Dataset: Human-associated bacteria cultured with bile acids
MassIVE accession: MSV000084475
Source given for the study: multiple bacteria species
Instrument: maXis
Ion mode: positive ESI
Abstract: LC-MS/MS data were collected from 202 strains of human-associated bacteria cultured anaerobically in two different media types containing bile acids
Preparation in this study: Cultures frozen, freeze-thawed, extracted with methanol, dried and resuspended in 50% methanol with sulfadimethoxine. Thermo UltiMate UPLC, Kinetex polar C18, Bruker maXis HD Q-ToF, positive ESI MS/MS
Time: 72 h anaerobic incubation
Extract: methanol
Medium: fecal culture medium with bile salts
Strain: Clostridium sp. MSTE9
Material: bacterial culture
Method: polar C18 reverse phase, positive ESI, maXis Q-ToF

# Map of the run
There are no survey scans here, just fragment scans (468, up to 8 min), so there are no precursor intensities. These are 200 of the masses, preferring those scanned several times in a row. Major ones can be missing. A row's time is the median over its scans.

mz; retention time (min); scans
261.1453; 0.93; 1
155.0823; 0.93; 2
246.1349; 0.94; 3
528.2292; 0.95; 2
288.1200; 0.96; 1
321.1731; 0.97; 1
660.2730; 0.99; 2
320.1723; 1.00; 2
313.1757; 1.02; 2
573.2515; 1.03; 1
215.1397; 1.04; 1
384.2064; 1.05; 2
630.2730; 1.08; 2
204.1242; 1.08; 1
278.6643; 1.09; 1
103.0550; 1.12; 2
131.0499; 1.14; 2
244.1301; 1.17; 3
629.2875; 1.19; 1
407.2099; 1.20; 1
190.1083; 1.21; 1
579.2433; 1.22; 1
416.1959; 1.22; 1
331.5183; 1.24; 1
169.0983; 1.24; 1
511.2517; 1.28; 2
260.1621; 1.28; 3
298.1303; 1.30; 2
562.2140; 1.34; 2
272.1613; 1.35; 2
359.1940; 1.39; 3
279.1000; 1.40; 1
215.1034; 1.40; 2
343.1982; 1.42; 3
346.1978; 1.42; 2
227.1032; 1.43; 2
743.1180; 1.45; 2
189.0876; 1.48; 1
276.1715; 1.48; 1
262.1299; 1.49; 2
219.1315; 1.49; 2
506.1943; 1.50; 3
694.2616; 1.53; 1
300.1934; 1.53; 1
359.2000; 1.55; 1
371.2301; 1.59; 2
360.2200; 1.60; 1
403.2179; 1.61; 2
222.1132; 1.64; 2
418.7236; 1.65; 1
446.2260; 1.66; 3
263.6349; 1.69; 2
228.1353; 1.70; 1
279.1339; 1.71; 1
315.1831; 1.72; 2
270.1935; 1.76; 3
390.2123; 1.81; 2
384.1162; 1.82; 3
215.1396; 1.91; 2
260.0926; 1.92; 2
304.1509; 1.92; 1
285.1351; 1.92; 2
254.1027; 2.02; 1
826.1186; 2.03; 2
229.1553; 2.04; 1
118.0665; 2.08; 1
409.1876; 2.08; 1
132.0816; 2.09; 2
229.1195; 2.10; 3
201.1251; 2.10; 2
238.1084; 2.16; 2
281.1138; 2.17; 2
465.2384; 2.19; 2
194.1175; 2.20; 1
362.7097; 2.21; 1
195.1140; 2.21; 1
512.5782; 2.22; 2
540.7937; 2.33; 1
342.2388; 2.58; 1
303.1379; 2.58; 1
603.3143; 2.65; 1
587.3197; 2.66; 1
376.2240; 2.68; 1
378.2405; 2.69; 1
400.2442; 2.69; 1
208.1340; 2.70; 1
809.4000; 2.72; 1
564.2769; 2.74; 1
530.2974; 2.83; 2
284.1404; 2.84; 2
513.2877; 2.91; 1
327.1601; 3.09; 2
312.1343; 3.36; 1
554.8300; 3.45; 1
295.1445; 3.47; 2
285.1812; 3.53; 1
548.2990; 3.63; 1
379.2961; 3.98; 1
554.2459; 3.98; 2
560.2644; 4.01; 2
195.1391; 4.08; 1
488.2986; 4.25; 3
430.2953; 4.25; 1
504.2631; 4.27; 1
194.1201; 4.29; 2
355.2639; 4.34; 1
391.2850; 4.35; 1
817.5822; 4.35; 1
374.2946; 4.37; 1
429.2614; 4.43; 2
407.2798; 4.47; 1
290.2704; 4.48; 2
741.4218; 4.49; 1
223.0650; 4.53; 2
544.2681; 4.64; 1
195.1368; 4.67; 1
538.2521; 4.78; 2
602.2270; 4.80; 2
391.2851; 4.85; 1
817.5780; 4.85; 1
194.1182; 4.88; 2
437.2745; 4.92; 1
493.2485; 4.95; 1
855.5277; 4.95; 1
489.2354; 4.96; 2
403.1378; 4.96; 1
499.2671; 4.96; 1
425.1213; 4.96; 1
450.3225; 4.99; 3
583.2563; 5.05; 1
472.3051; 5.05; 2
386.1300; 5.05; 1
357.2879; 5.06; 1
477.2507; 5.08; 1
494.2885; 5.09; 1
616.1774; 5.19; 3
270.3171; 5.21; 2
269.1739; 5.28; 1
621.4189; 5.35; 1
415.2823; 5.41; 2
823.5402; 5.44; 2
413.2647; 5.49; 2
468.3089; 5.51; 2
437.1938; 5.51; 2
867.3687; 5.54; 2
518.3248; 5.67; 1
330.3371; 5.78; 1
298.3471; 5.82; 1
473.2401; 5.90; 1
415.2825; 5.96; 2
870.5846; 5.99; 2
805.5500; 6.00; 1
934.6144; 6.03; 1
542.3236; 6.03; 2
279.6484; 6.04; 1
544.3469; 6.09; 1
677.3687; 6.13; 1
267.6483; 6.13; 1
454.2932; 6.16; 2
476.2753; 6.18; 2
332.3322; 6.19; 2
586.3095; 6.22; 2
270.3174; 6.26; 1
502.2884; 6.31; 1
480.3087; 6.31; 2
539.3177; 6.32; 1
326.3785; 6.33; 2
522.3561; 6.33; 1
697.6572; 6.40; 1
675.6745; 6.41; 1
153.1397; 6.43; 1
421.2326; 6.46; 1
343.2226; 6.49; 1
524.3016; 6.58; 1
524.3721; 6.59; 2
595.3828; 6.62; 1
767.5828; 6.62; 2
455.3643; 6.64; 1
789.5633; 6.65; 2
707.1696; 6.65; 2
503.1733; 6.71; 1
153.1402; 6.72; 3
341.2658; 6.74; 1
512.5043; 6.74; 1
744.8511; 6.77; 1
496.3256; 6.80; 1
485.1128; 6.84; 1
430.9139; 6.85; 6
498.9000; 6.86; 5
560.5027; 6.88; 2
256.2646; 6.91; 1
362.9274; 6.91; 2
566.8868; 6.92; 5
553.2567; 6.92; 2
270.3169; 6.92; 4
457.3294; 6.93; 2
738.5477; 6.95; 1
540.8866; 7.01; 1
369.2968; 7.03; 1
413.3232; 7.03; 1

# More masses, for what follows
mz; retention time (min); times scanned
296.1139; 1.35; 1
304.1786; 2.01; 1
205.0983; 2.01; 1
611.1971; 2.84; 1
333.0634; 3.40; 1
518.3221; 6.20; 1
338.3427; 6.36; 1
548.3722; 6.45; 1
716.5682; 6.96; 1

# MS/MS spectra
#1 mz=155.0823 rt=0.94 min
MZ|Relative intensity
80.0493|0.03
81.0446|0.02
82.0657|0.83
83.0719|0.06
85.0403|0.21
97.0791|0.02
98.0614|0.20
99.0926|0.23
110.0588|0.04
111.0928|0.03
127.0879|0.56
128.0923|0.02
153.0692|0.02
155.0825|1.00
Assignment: [M+H]+ of C7H10N2O2; probably Cyclo-prolylglycine, O=C1NCC(=O)N2CCCC12 or a near isomer. Class: Carboxylic acids and derivatives.
Peaks:
  80.0493 C5H6N+
  82.0657 C5H8N+
  85.0403 C3H5N2O+
  98.0614 C5H8NO+
  99.0926 C5H11N2+
  127.0879 C6H11N2O+
  155.0825 C7H11N2O2+ precursor

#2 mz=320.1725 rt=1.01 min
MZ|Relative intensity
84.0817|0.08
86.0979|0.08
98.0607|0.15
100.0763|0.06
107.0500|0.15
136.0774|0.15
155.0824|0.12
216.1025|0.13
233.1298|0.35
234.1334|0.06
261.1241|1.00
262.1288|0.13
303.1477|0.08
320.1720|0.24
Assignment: [M+H]+ of C15H21N5O3; a weak lead is N=C(N)NCCCC1NC(=O)C(Cc2ccc(O)cc2)NC1=O or something close to it.
Peaks:
  84.0817 C5H10N+
  86.0979 C5H12N+
  98.0607 C5H8NO+
  100.0763 C5H10NO+
  107.0500 C7H7O+
  136.0774 C8H10NO+
  155.0824 C7H11N2O2+
  216.1025 C13H14NO2+
  233.1298 C13H17N2O2+
  261.1241 C14H17N2O3+
  303.1477 C15H19N4O3+
  320.1720 C15H22N5O3+ precursor

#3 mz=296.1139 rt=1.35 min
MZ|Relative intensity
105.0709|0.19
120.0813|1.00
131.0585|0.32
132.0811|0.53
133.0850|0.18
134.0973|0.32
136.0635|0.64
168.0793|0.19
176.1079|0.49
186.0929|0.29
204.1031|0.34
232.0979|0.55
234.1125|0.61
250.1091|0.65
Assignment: [M+H]+ of C14H17NO6; a weak lead is 2-[[(1R)-1-carboxy-2-phenylethyl]amino]pentanedioic acid, O=C(O)CCC(NC(Cc1ccccc1)C(=O)O)C(=O)O or something close to it.
Structure candidates for C14H17NO6 [M+H]+, most likely first:
  2-[[(1R)-1-carboxy-2-phenylethyl]amino]pentanedioic acid, O=C(O)CCC(NC(Cc1ccccc1)C(=O)O)C(=O)O (28%)
  something else (72%)
Peaks:
  105.0709 C8H9+
  120.0813 C8H10N+
  132.0811 C9H10N+
  134.0973 C9H12N+
  168.0793 C9H12O3+•
  176.1079 C11H14NO+
  186.0929 C12H12NO+
  204.1031 C12H14NO2+
  232.0979 C13H14NO3+
  234.1125 C13H16NO3+
  250.1091 C13H16NO4+

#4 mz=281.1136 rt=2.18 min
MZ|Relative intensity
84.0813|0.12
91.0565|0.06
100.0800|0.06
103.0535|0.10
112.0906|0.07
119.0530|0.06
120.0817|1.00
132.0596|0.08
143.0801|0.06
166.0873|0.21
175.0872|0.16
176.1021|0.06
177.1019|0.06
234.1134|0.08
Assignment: [M+H]+ of C13H16N2O5; a weak lead is Asp-Phe, NC(CC(=O)O)C(=O)NC(Cc1ccccc1)C(=O)O or something close to it. Class: Carboxylic acids and derivatives.
Peaks:
  84.0813 C5H10N+
  120.0817 C8H10N+
  166.0873 C9H12NO2+
  175.0872 C10H11N2O+

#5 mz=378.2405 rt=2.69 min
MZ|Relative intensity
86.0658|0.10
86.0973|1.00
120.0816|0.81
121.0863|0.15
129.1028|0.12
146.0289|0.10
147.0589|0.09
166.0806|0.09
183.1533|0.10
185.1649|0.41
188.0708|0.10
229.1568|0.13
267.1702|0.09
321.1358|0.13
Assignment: [M+H]+ of C20H31N3O4; a weak lead is Leu-Val-Phe, CC(C)CC(N)C(=O)NC(C(=O)NC(Cc1ccccc1)C(=O)O)C(C)C or something close to it.
Structure candidates for C20H31N3O4 [M+H]+, most likely first:
  Leu-Val-Phe, CC(C)CC(N)C(=O)NC(C(=O)NC(Cc1ccccc1)C(=O)O)C(C)C (34%)
  Ile-Val-Phe, CCC(C)C(N)C(=O)NC(C(=O)NC(Cc1ccccc1)C(=O)O)C(C)C (6%)
  Val-Ile-Phe, CCC(C)C(NC(=O)C(N)C(C)C)C(=O)NC(Cc1ccccc1)C(=O)O (5%)
  Phe-Leu-Val, CC(C)CC(NC(=O)C(N)Cc1ccccc1)C(=O)NC(C(=O)O)C(C)C (4%)
  Val-Leu-Phe, CC(C)CC(NC(=O)C(N)C(C)C)C(=O)NC(Cc1ccccc1)C(=O)O (4%)
  something else (47%)
Peaks:
  86.0973 C5H12N+
  120.0816 C8H10N+
  129.1028 C6H13N2O+
  185.1649 C10H21N2O+
  188.0708 C11H10NO2+
  229.1568 C11H21N2O3+
  267.1702 C14H23N2O3+

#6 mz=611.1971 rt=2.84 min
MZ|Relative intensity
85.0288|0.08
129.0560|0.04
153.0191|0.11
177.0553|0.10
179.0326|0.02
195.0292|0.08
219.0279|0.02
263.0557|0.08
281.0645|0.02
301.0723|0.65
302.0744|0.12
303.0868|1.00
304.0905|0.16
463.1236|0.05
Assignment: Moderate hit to Hesperidin, COc1ccc(C2CC(=O)c3c(O)cc(OC4OC(COC5OC(C)C(O)C(O)C5O)C(O)C(O)C4O)cc3O2)cc1O; C28H34O15 as [M+H]+. The formula is firmer than the structure. Alternative with the same formula: Neohesperidin (COc1ccc(C2CC(=O)c3c(O)cc(OC4OC(CO)C(O)C(O)C4OC4OC(C)C(O)C(O)C4O)cc3O2)cc1O). Belongs to Phenylpropanoids and polyketides > Flavonoids.
Peaks:
  85.0288 C4H5O2+
  129.0560 C6H9O3+
  153.0191 C7H5O4+
  177.0553 C10H9O3+
  195.0292 C9H7O5+
  263.0557 C13H11O6+
  301.0723 C16H13O6+
  303.0868 C16H15O6+

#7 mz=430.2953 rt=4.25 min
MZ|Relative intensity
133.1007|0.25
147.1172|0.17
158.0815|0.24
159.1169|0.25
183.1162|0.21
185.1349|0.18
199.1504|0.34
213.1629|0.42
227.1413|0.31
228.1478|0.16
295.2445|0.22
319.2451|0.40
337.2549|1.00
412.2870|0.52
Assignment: [M+H-2H2O]+ of C26H43NO6: glycocholic acid, CC(CCC(=O)NCC(=O)O)C1CCC2C3C(O)CC4CC(O)CCC4(C)C3CC(O)C12C, or an isomer much like it. Class: Steroids and steroid derivatives.
Structure candidates for C26H43NO6 [M+H-2H2O]+, most likely first:
  glycocholic acid, CC(CCC(=O)NCC(=O)O)C1CCC2C3C(O)CC4CC(O)CCC4(C)C3CC(O)C12C (48%)
  CC(CCC(=O)NCC(=O)O)C1CCC2C3(O)CCC4CC(O)CCC4(C)C3CC(O)C12C (8%)
  something else (44%)
Peaks:
  147.1172 C11H15+
  158.0815 C7H12NO3+
  159.1169 C12H15+
  185.1349 C14H17+
  199.1504 C15H19+
  295.2445 C22H31+
  319.2451 C24H31+
  337.2549 C24H33O+
  412.2870 C26H38NO3+

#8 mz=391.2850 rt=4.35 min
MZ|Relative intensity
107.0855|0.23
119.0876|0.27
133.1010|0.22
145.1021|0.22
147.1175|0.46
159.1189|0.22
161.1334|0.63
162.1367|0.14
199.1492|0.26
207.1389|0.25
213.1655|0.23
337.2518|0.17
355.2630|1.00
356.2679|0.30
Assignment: Putatively cholic acid (C24H40O5, [M+H-H2O]+): CC(CCC(=O)O)C1CCC2C3C(O)CC4CC(O)CCC4(C)C3CC(O)C12C The spectrum does not separate it from Muricholic acid (CC(CCC(=O)O)C1CCC2C3C(O)C(O)C4CC(O)CCC4(C)C3CCC12C). Belongs to Lipids and lipid-like molecules > Steroids and steroid derivatives.
Peaks:
  107.0855 C8H11+
  133.1010 C10H13+
  145.1021 C11H13+
  147.1175 C11H15+
  159.1189 C12H15+
  161.1334 C12H17+
  199.1492 C15H19+
  207.1389 C13H19O2+
  213.1655 C16H21+
  355.2630 C24H35O2+

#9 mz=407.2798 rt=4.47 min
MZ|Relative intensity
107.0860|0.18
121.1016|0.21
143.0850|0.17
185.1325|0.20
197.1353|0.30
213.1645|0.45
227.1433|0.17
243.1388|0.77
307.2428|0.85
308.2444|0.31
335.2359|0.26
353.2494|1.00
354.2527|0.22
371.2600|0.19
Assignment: [M+H]+ of C24H38O5, probably 3-alpha-7-beta-12-keto, CC(CCC(=O)O)C1CCC2C3C(O)CC4CC(O)CCC4(C)C3CC(=O)C12C. Class: Steroids and steroid derivatives.
Structure candidates for C24H38O5 [M+H]+, most likely first:
  3-alpha-7-beta-12-keto, CC(CCC(=O)O)C1CCC2C3C(O)CC4CC(O)CCC4(C)C3CC(=O)C12C (78%)
  CC(CCC(=O)O)C1CC(=O)C2C3CCC4CC(O)CCC4(C)C3CC(O)C12C (3%)
  something else (19%)
Peaks:
  107.0860 C8H11+
  121.1016 C9H13+
  185.1325 C14H17+
  213.1645 C16H21+
  307.2428 C23H31+
  353.2494 C24H33O2+
  371.2600 C24H35O3+

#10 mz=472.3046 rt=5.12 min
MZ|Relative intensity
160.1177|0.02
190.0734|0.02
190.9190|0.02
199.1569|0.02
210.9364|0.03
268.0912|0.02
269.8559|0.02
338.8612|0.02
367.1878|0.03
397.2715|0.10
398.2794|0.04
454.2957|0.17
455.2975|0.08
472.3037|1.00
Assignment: [M+Na]+ of C26H43NO5; probably glycodeoxycholic acid, CC(CCC(=O)NCC(=O)O)C1CCC2C3CCC4CC(O)CCC4(C)C3CC(O)C12C or a near isomer.

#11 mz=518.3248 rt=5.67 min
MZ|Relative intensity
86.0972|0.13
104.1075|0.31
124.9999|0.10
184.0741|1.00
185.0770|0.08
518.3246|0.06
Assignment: LPC 18:3, C26H48NO7P, [M+H]+; lysophosphatidylcholine by its class-specific fragments.
Peaks:
  86.0972 C5H12N+
  104.1075 C5H14NO+
  124.9999 C2H6O4P+
  184.0741 C5H15NO4P+
  518.3246 C26H49NO7P+ precursor

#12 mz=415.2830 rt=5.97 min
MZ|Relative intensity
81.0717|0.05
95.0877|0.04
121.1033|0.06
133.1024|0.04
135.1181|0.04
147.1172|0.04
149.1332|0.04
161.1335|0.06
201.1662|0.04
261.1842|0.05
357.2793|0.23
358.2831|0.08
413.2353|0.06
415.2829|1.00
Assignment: [M+Na]+ of C24H40O4: ChenoDeoxyCholic acid, CC(CCC(=O)O)C1CCC2C3C(O)CC4CC(O)CCC4(C)C3CCC12C, or an isomer much like it. Class: Steroids and steroid derivatives.
Peaks:
  133.1024 C10H13+
  135.1181 C10H15+
  147.1172 C11H15+
  149.1332 C11H17+
  161.1335 C12H17+
  201.1662 C15H21+
  261.1842 C15H26NaO2+
  415.2829 C24H40NaO4+ precursor

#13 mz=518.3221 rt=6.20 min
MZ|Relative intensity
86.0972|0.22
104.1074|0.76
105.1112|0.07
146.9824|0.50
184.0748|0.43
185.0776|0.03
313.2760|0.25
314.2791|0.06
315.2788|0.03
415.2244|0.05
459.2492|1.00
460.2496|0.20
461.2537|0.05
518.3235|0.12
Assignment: Level 3: C24H50NO7P | [M+Na]+ | LPC 16:0 or isomer.
Peaks:
  86.0972 C5H12N+
  104.1074 C5H14NO+
  146.9824 C2H5NaO4P+
  313.2760 C19H37O3+
  415.2244 C19H37NaO6P+
  459.2492 C21H41NaO7P+
  518.3235 C24H50NNaO7P+ precursor

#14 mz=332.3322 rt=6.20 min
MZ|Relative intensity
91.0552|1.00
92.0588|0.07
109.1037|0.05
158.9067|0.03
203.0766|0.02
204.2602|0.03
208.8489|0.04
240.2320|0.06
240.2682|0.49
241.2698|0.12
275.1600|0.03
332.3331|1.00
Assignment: [M]+ of C23H42N; probably Benzyl-dimethyl-tetradecylammonium, CCCCCCCCCCCCCC[N+](C)(C)Cc1ccccc1 or a near isomer. Class: Benzene and substituted derivatives. This scan alone may not settle the call.
Structure candidates for C23H42N [M]+, most likely first:
  Benzyl-dimethyl-tetradecylammonium, CCCCCCCCCCCCCC[N+](C)(C)Cc1ccccc1 (35%)
  benzyl-dodecyl-methyl-propylazanium, CCCCCCCCCCCC[N+](C)(CCC)Cc1ccccc1 (3%)
  something else (62%)
Peaks:
  91.0552 C7H7+
  332.3331 C23H42N+ precursor

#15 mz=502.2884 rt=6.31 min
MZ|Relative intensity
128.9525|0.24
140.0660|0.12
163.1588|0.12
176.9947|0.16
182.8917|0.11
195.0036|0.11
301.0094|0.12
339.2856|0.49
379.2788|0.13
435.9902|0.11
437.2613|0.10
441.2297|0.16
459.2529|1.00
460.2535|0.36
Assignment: Likely the lipid LPE 18:1 (C23H46NO7P, [M+Na]+).

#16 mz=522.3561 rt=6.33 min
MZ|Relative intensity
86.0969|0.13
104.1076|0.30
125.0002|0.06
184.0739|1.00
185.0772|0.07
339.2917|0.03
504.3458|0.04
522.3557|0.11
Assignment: Level 3: LPC 18:1 | C26H52NO7P | [M+H]+.
Peaks:
  86.0969 C5H12N+
  104.1076 C5H14NO+
  125.0002 C2H6O4P+
  184.0739 C5H15NO4P+
  522.3557 C26H53NO7P+ precursor

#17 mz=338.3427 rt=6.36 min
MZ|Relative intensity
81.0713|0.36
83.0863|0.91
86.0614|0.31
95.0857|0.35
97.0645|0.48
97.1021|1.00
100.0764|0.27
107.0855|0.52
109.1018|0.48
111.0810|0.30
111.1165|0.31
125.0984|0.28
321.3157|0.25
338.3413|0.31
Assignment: C22H43NO, [M+H]+: FA 22:1 amide or an isomer (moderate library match).
Peaks:
  81.0713 C6H9+
  83.0863 C6H11+
  86.0614 C4H8NO+
  95.0857 C7H11+
  97.0645 C6H9O+
  97.1021 C7H13+
  100.0764 C5H10NO+
  107.0855 C8H11+
  109.1018 C8H13+
  111.0810 C7H11O+
  111.1165 C8H15+
  321.3157 C22H41O+
  338.3413 C22H44NO+ precursor

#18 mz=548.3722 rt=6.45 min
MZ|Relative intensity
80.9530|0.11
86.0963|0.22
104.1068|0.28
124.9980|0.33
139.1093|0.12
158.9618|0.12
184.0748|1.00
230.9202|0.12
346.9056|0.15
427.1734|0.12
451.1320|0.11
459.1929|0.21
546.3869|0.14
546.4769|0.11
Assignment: [M+H]+ of LPC 20:2, C28H54NO7P (rule-based lipid annotation).
Peaks:
  86.0963 C5H12N+
  104.1068 C5H14NO+
  184.0748 C5H15NO4P+

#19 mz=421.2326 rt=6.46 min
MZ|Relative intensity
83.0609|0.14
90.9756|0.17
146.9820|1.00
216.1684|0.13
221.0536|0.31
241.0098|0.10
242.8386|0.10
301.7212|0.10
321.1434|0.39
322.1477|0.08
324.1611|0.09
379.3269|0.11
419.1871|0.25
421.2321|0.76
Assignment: Tentatively Tri(butoxyethyl)phosphate, CCCCOCCOP(=O)(OCCOCCCC)OCCOCCCC (C18H39O7P, [M+Na]+).
Structure candidates for C18H39O7P [M+Na]+, most likely first:
  Tri(butoxyethyl)phosphate, CCCCOCCOP(=O)(OCCOCCCC)OCCOCCCC (63%)
  something else (37%)
Peaks:
  146.9820 C2H5NaO4P+
  321.1434 C12H27NaO6P+
  421.2321 C18H39NaO7P+ precursor

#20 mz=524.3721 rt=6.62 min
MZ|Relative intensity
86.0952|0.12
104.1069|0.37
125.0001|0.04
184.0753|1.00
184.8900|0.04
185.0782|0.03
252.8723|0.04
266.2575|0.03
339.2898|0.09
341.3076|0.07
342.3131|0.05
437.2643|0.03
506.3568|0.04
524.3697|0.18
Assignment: lysophosphatidylcholine; LPC 18:0; C26H54NO7P; [M+H]+.
Peaks:
  104.1069 C5H14NO+
  184.0753 C5H15NO4P+
  339.2898 C21H39O3+
  341.3076 C21H41O3+
  524.3697 C26H55NO7P+ precursor

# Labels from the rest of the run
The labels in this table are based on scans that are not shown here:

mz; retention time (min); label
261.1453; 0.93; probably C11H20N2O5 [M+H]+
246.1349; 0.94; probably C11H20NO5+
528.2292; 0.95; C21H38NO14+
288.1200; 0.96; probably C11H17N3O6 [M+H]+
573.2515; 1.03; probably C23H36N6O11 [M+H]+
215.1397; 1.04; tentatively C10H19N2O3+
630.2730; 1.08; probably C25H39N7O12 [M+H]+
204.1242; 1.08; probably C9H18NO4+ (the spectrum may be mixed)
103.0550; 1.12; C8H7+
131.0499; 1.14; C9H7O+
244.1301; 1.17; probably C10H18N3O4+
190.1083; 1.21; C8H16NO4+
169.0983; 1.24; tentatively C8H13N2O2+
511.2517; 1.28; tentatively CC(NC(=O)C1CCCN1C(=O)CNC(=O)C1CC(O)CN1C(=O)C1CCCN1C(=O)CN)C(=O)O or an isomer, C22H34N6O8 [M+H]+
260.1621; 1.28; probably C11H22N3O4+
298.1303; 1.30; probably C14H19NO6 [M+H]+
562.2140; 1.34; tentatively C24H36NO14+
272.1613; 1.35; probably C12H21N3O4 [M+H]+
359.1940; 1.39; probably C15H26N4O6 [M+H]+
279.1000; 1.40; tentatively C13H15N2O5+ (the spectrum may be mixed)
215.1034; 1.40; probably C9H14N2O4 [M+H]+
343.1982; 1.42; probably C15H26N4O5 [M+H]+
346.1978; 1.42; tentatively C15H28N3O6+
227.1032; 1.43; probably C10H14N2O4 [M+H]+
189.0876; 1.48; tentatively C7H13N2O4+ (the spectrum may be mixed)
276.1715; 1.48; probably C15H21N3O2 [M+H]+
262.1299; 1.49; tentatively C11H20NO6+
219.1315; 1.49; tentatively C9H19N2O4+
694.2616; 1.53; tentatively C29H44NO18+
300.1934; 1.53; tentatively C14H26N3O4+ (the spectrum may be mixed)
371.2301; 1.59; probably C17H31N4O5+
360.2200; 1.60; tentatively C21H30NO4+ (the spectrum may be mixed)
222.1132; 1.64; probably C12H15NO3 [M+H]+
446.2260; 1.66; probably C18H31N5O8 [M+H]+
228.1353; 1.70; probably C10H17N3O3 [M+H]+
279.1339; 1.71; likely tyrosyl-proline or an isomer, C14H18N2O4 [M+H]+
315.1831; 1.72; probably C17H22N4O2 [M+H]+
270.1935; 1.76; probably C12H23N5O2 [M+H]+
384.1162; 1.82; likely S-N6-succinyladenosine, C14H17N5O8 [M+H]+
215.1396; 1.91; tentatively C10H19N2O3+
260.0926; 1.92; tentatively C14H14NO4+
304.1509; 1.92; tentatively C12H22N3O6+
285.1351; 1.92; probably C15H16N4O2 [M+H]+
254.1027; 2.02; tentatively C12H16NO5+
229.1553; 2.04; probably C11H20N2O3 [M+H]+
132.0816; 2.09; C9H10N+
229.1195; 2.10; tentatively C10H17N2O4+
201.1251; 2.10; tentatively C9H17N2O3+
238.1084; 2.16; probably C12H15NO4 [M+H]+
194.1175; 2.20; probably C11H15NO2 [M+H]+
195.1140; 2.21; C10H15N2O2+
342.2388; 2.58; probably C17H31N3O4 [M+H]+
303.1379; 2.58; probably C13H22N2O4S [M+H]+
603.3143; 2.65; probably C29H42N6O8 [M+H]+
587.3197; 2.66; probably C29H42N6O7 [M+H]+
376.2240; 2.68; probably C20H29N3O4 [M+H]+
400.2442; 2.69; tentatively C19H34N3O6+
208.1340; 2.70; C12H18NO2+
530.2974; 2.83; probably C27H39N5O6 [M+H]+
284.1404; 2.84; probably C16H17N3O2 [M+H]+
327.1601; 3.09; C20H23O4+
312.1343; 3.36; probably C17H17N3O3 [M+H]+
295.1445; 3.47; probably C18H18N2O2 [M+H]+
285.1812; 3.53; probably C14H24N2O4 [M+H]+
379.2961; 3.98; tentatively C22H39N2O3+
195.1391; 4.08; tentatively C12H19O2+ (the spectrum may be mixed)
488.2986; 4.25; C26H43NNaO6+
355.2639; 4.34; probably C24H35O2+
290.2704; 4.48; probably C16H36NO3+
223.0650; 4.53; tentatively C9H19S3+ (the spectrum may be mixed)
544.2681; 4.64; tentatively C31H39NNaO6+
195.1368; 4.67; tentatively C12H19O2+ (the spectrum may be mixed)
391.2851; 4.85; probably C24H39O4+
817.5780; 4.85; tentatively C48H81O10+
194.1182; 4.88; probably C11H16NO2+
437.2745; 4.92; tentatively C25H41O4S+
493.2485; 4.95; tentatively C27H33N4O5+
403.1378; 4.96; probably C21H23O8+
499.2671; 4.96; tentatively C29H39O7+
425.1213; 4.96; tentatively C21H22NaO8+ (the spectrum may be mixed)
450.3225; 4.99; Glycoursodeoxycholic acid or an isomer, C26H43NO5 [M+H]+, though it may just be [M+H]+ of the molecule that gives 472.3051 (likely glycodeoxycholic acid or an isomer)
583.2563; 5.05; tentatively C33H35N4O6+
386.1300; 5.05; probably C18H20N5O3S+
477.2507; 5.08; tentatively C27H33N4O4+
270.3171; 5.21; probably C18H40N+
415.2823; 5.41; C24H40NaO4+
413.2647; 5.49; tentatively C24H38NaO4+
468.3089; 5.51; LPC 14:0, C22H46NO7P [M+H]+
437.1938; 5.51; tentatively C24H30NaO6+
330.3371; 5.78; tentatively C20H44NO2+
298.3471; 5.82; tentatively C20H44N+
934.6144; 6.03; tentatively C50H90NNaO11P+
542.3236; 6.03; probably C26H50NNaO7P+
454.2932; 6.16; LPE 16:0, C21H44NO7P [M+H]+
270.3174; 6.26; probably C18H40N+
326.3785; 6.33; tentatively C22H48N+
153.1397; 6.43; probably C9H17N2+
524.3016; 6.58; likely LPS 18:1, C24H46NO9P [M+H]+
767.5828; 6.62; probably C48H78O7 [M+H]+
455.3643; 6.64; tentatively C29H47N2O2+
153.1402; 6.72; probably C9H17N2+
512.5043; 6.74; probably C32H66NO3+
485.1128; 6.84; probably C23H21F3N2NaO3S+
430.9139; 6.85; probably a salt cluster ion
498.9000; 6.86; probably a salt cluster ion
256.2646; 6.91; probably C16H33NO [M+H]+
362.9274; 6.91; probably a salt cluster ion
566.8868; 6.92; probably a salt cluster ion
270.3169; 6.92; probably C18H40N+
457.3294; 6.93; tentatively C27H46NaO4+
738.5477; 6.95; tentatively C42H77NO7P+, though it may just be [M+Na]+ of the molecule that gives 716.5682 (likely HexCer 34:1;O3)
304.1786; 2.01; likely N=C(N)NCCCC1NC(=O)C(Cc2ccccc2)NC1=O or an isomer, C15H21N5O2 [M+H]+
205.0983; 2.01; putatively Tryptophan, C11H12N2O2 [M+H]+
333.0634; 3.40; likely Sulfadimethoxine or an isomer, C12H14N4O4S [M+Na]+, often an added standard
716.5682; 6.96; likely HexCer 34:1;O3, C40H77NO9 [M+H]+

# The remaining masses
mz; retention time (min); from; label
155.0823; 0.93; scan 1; likely Cyclo-prolylglycine or an isomer, C7H10N2O2 [M+H]+
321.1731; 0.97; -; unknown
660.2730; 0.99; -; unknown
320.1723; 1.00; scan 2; tentatively N=C(N)NCCCC1NC(=O)C(Cc2ccc(O)cc2)NC1=O or an isomer, C15H21N5O3 [M+H]+
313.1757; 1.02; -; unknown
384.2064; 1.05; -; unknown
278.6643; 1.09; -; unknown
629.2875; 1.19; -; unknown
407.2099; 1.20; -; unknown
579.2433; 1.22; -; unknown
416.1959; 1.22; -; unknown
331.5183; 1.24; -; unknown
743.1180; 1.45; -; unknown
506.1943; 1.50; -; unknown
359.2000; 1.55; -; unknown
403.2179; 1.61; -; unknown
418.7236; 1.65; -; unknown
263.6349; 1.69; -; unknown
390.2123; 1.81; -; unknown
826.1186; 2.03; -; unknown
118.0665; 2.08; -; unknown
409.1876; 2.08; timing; probably [2M+H]+ of the molecule that gives 205.0983 (putatively Tryptophan)
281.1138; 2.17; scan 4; tentatively Asp-Phe or an isomer, C13H16N2O5 [M+H]+
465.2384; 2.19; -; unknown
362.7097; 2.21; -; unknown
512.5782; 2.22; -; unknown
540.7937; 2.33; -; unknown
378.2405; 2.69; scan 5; tentatively Leu-Val-Phe or an isomer, C20H31N3O4 [M+H]+
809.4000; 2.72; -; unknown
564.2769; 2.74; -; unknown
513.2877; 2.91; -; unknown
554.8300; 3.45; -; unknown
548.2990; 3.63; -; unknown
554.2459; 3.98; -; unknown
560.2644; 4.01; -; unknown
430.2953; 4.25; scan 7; glycocholic acid or an isomer, C26H43NO6 [M+H-2H2O]+
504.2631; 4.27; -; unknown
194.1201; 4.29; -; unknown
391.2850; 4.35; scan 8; putatively cholic acid or an isomer, C24H40O5 [M+H-H2O]+
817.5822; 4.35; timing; probably [2M+H]+ of the molecule that gives 391.2850 (putatively cholic acid or an isomer)
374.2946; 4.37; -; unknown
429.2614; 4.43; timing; probably [M+Na]+ of the molecule that gives 407.2798 (likely 3-alpha-7-beta-12-keto)
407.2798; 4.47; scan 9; likely 3-alpha-7-beta-12-keto, C24H38O5 [M+H]+
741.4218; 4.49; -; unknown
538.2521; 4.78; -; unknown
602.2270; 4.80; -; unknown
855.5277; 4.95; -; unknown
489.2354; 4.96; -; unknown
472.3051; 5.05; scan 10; likely glycodeoxycholic acid or an isomer, C26H43NO5 [M+Na]+
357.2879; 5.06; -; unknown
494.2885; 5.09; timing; probably [M+2Na-H]+ of the molecule that gives 472.3051 (likely glycodeoxycholic acid or an isomer)
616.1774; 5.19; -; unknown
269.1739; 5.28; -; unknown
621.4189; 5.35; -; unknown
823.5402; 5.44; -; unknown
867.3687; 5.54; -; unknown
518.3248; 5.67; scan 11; LPC 18:3, C26H48NO7P [M+H]+
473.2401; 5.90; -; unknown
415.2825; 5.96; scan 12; ChenoDeoxyCholic acid or an isomer, C24H40O4 [M+Na]+
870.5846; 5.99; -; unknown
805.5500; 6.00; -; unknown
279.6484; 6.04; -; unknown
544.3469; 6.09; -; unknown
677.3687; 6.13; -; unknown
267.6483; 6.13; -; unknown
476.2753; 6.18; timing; probably [M+Na]+ of the molecule that gives 454.2932 (LPE 16:0)
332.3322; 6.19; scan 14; likely Benzyl-dimethyl-tetradecylammonium or an isomer, C23H42N [M]+, usually a lab contaminant
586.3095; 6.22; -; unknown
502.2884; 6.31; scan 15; likely LPE 18:1, C23H46NO7P [M+Na]+
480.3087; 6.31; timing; probably [M+H]+ of the molecule that gives 502.2884 (likely LPE 18:1)
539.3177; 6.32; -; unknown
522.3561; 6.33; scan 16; LPC 18:1, C26H52NO7P [M+H]+
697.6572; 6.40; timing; probably [2M+Na]+ of the molecule that gives 338.3427 (tentatively FA 22:1 amide or an isomer), usually a lab contaminant
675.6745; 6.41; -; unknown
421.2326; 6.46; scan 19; tentatively Tri(butoxyethyl)phosphate, C18H39O7P [M+Na]+, usually a lab contaminant
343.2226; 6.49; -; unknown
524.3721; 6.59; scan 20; LPC 18:0, C26H54NO7P [M+H]+
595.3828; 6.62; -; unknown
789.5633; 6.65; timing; probably [M+Na]+ of the molecule that gives 767.5828 (C48H78O7)
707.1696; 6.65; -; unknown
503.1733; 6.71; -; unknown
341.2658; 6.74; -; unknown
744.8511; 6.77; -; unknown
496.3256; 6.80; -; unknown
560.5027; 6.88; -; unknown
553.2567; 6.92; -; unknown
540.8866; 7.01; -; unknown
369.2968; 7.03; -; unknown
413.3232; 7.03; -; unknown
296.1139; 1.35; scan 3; tentatively 2-[[(1R)-1-carboxy-2-phenylethyl]amino]pentanedioic acid or an isomer, C14H17NO6 [M+H]+
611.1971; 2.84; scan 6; tentatively Hesperidin or an isomer, C28H34O15 [M+H]+
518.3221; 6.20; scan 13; tentatively LPC 16:0 or an isomer, C24H50NO7P [M+Na]+
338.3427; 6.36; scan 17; tentatively FA 22:1 amide or an isomer, C22H43NO [M+H]+, usually a lab contaminant
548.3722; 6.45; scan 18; LPC 20:2, C28H54NO7P [M+H]+

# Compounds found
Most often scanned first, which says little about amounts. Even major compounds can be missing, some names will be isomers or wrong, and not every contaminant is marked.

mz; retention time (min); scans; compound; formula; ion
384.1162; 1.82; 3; likely S-N6-succinyladenosine; C14H17N5O8; [M+H]+
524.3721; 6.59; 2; LPC 18:0; C26H54NO7P; [M+H]+
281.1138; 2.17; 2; tentatively Asp-Phe or an isomer; C13H16N2O5; [M+H]+
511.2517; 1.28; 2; tentatively CC(NC(=O)C1CCCN1C(=O)CNC(=O)C1CC(O)CN1C(=O)C1CCCN1C(=O)CN)C(=O)O or an isomer; C22H34N6O8; [M+H]+
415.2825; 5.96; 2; ChenoDeoxyCholic acid or an isomer; C24H40O4; [M+Na]+
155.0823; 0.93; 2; likely Cyclo-prolylglycine or an isomer; C7H10N2O2; [M+H]+
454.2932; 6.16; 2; LPE 16:0; C21H44NO7P; [M+H]+
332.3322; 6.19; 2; likely Benzyl-dimethyl-tetradecylammonium or an isomer, usually a lab contaminant; C23H42N; [M]+
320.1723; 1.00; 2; tentatively N=C(N)NCCCC1NC(=O)C(Cc2ccc(O)cc2)NC1=O or an isomer; C15H21N5O3; [M+H]+
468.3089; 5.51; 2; LPC 14:0; C22H46NO7P; [M+H]+
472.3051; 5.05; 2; likely glycodeoxycholic acid or an isomer; C26H43NO5; [M+Na]+
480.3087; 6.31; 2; likely LPE 18:1; C23H46NO7P; probably [M+H]+
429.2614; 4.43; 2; likely 3-alpha-7-beta-12-keto; C24H38O5; probably [M+Na]+
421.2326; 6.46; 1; tentatively Tri(butoxyethyl)phosphate, usually a lab contaminant; C18H39O7P; [M+Na]+
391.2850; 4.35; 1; putatively cholic acid or an isomer; C24H40O5; [M+H-H2O]+
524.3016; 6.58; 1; likely LPS 18:1; C24H46NO9P; [M+H]+
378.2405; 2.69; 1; tentatively Leu-Val-Phe or an isomer; C20H31N3O4; [M+H]+
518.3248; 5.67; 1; LPC 18:3; C26H48NO7P; [M+H]+
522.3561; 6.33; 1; LPC 18:1; C26H52NO7P; [M+H]+
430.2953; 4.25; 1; glycocholic acid or an isomer; C26H43NO6; [M+H-2H2O]+
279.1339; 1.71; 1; likely tyrosyl-proline or an isomer; C14H18N2O4; [M+H]+
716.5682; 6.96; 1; likely HexCer 34:1;O3; C40H77NO9; [M+H]+
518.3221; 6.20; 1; tentatively LPC 16:0 or an isomer; C24H50NO7P; [M+Na]+
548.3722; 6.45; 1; LPC 20:2; C28H54NO7P; [M+H]+
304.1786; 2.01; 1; likely N=C(N)NCCCC1NC(=O)C(Cc2ccccc2)NC1=O or an isomer; C15H21N5O2; [M+H]+
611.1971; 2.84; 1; tentatively Hesperidin or an isomer; C28H34O15; [M+H]+
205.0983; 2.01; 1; putatively Tryptophan; C11H12N2O2; [M+H]+
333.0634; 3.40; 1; likely Sulfadimethoxine or an isomer, often an added standard; C12H14N4O4S; [M+Na]+
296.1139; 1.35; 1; tentatively 2-[[(1R)-1-carboxy-2-phenylethyl]amino]pentanedioic acid or an isomer; C14H17NO6; [M+H]+
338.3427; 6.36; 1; tentatively FA 22:1 amide or an isomer, usually a lab contaminant; C22H43NO; [M+H]+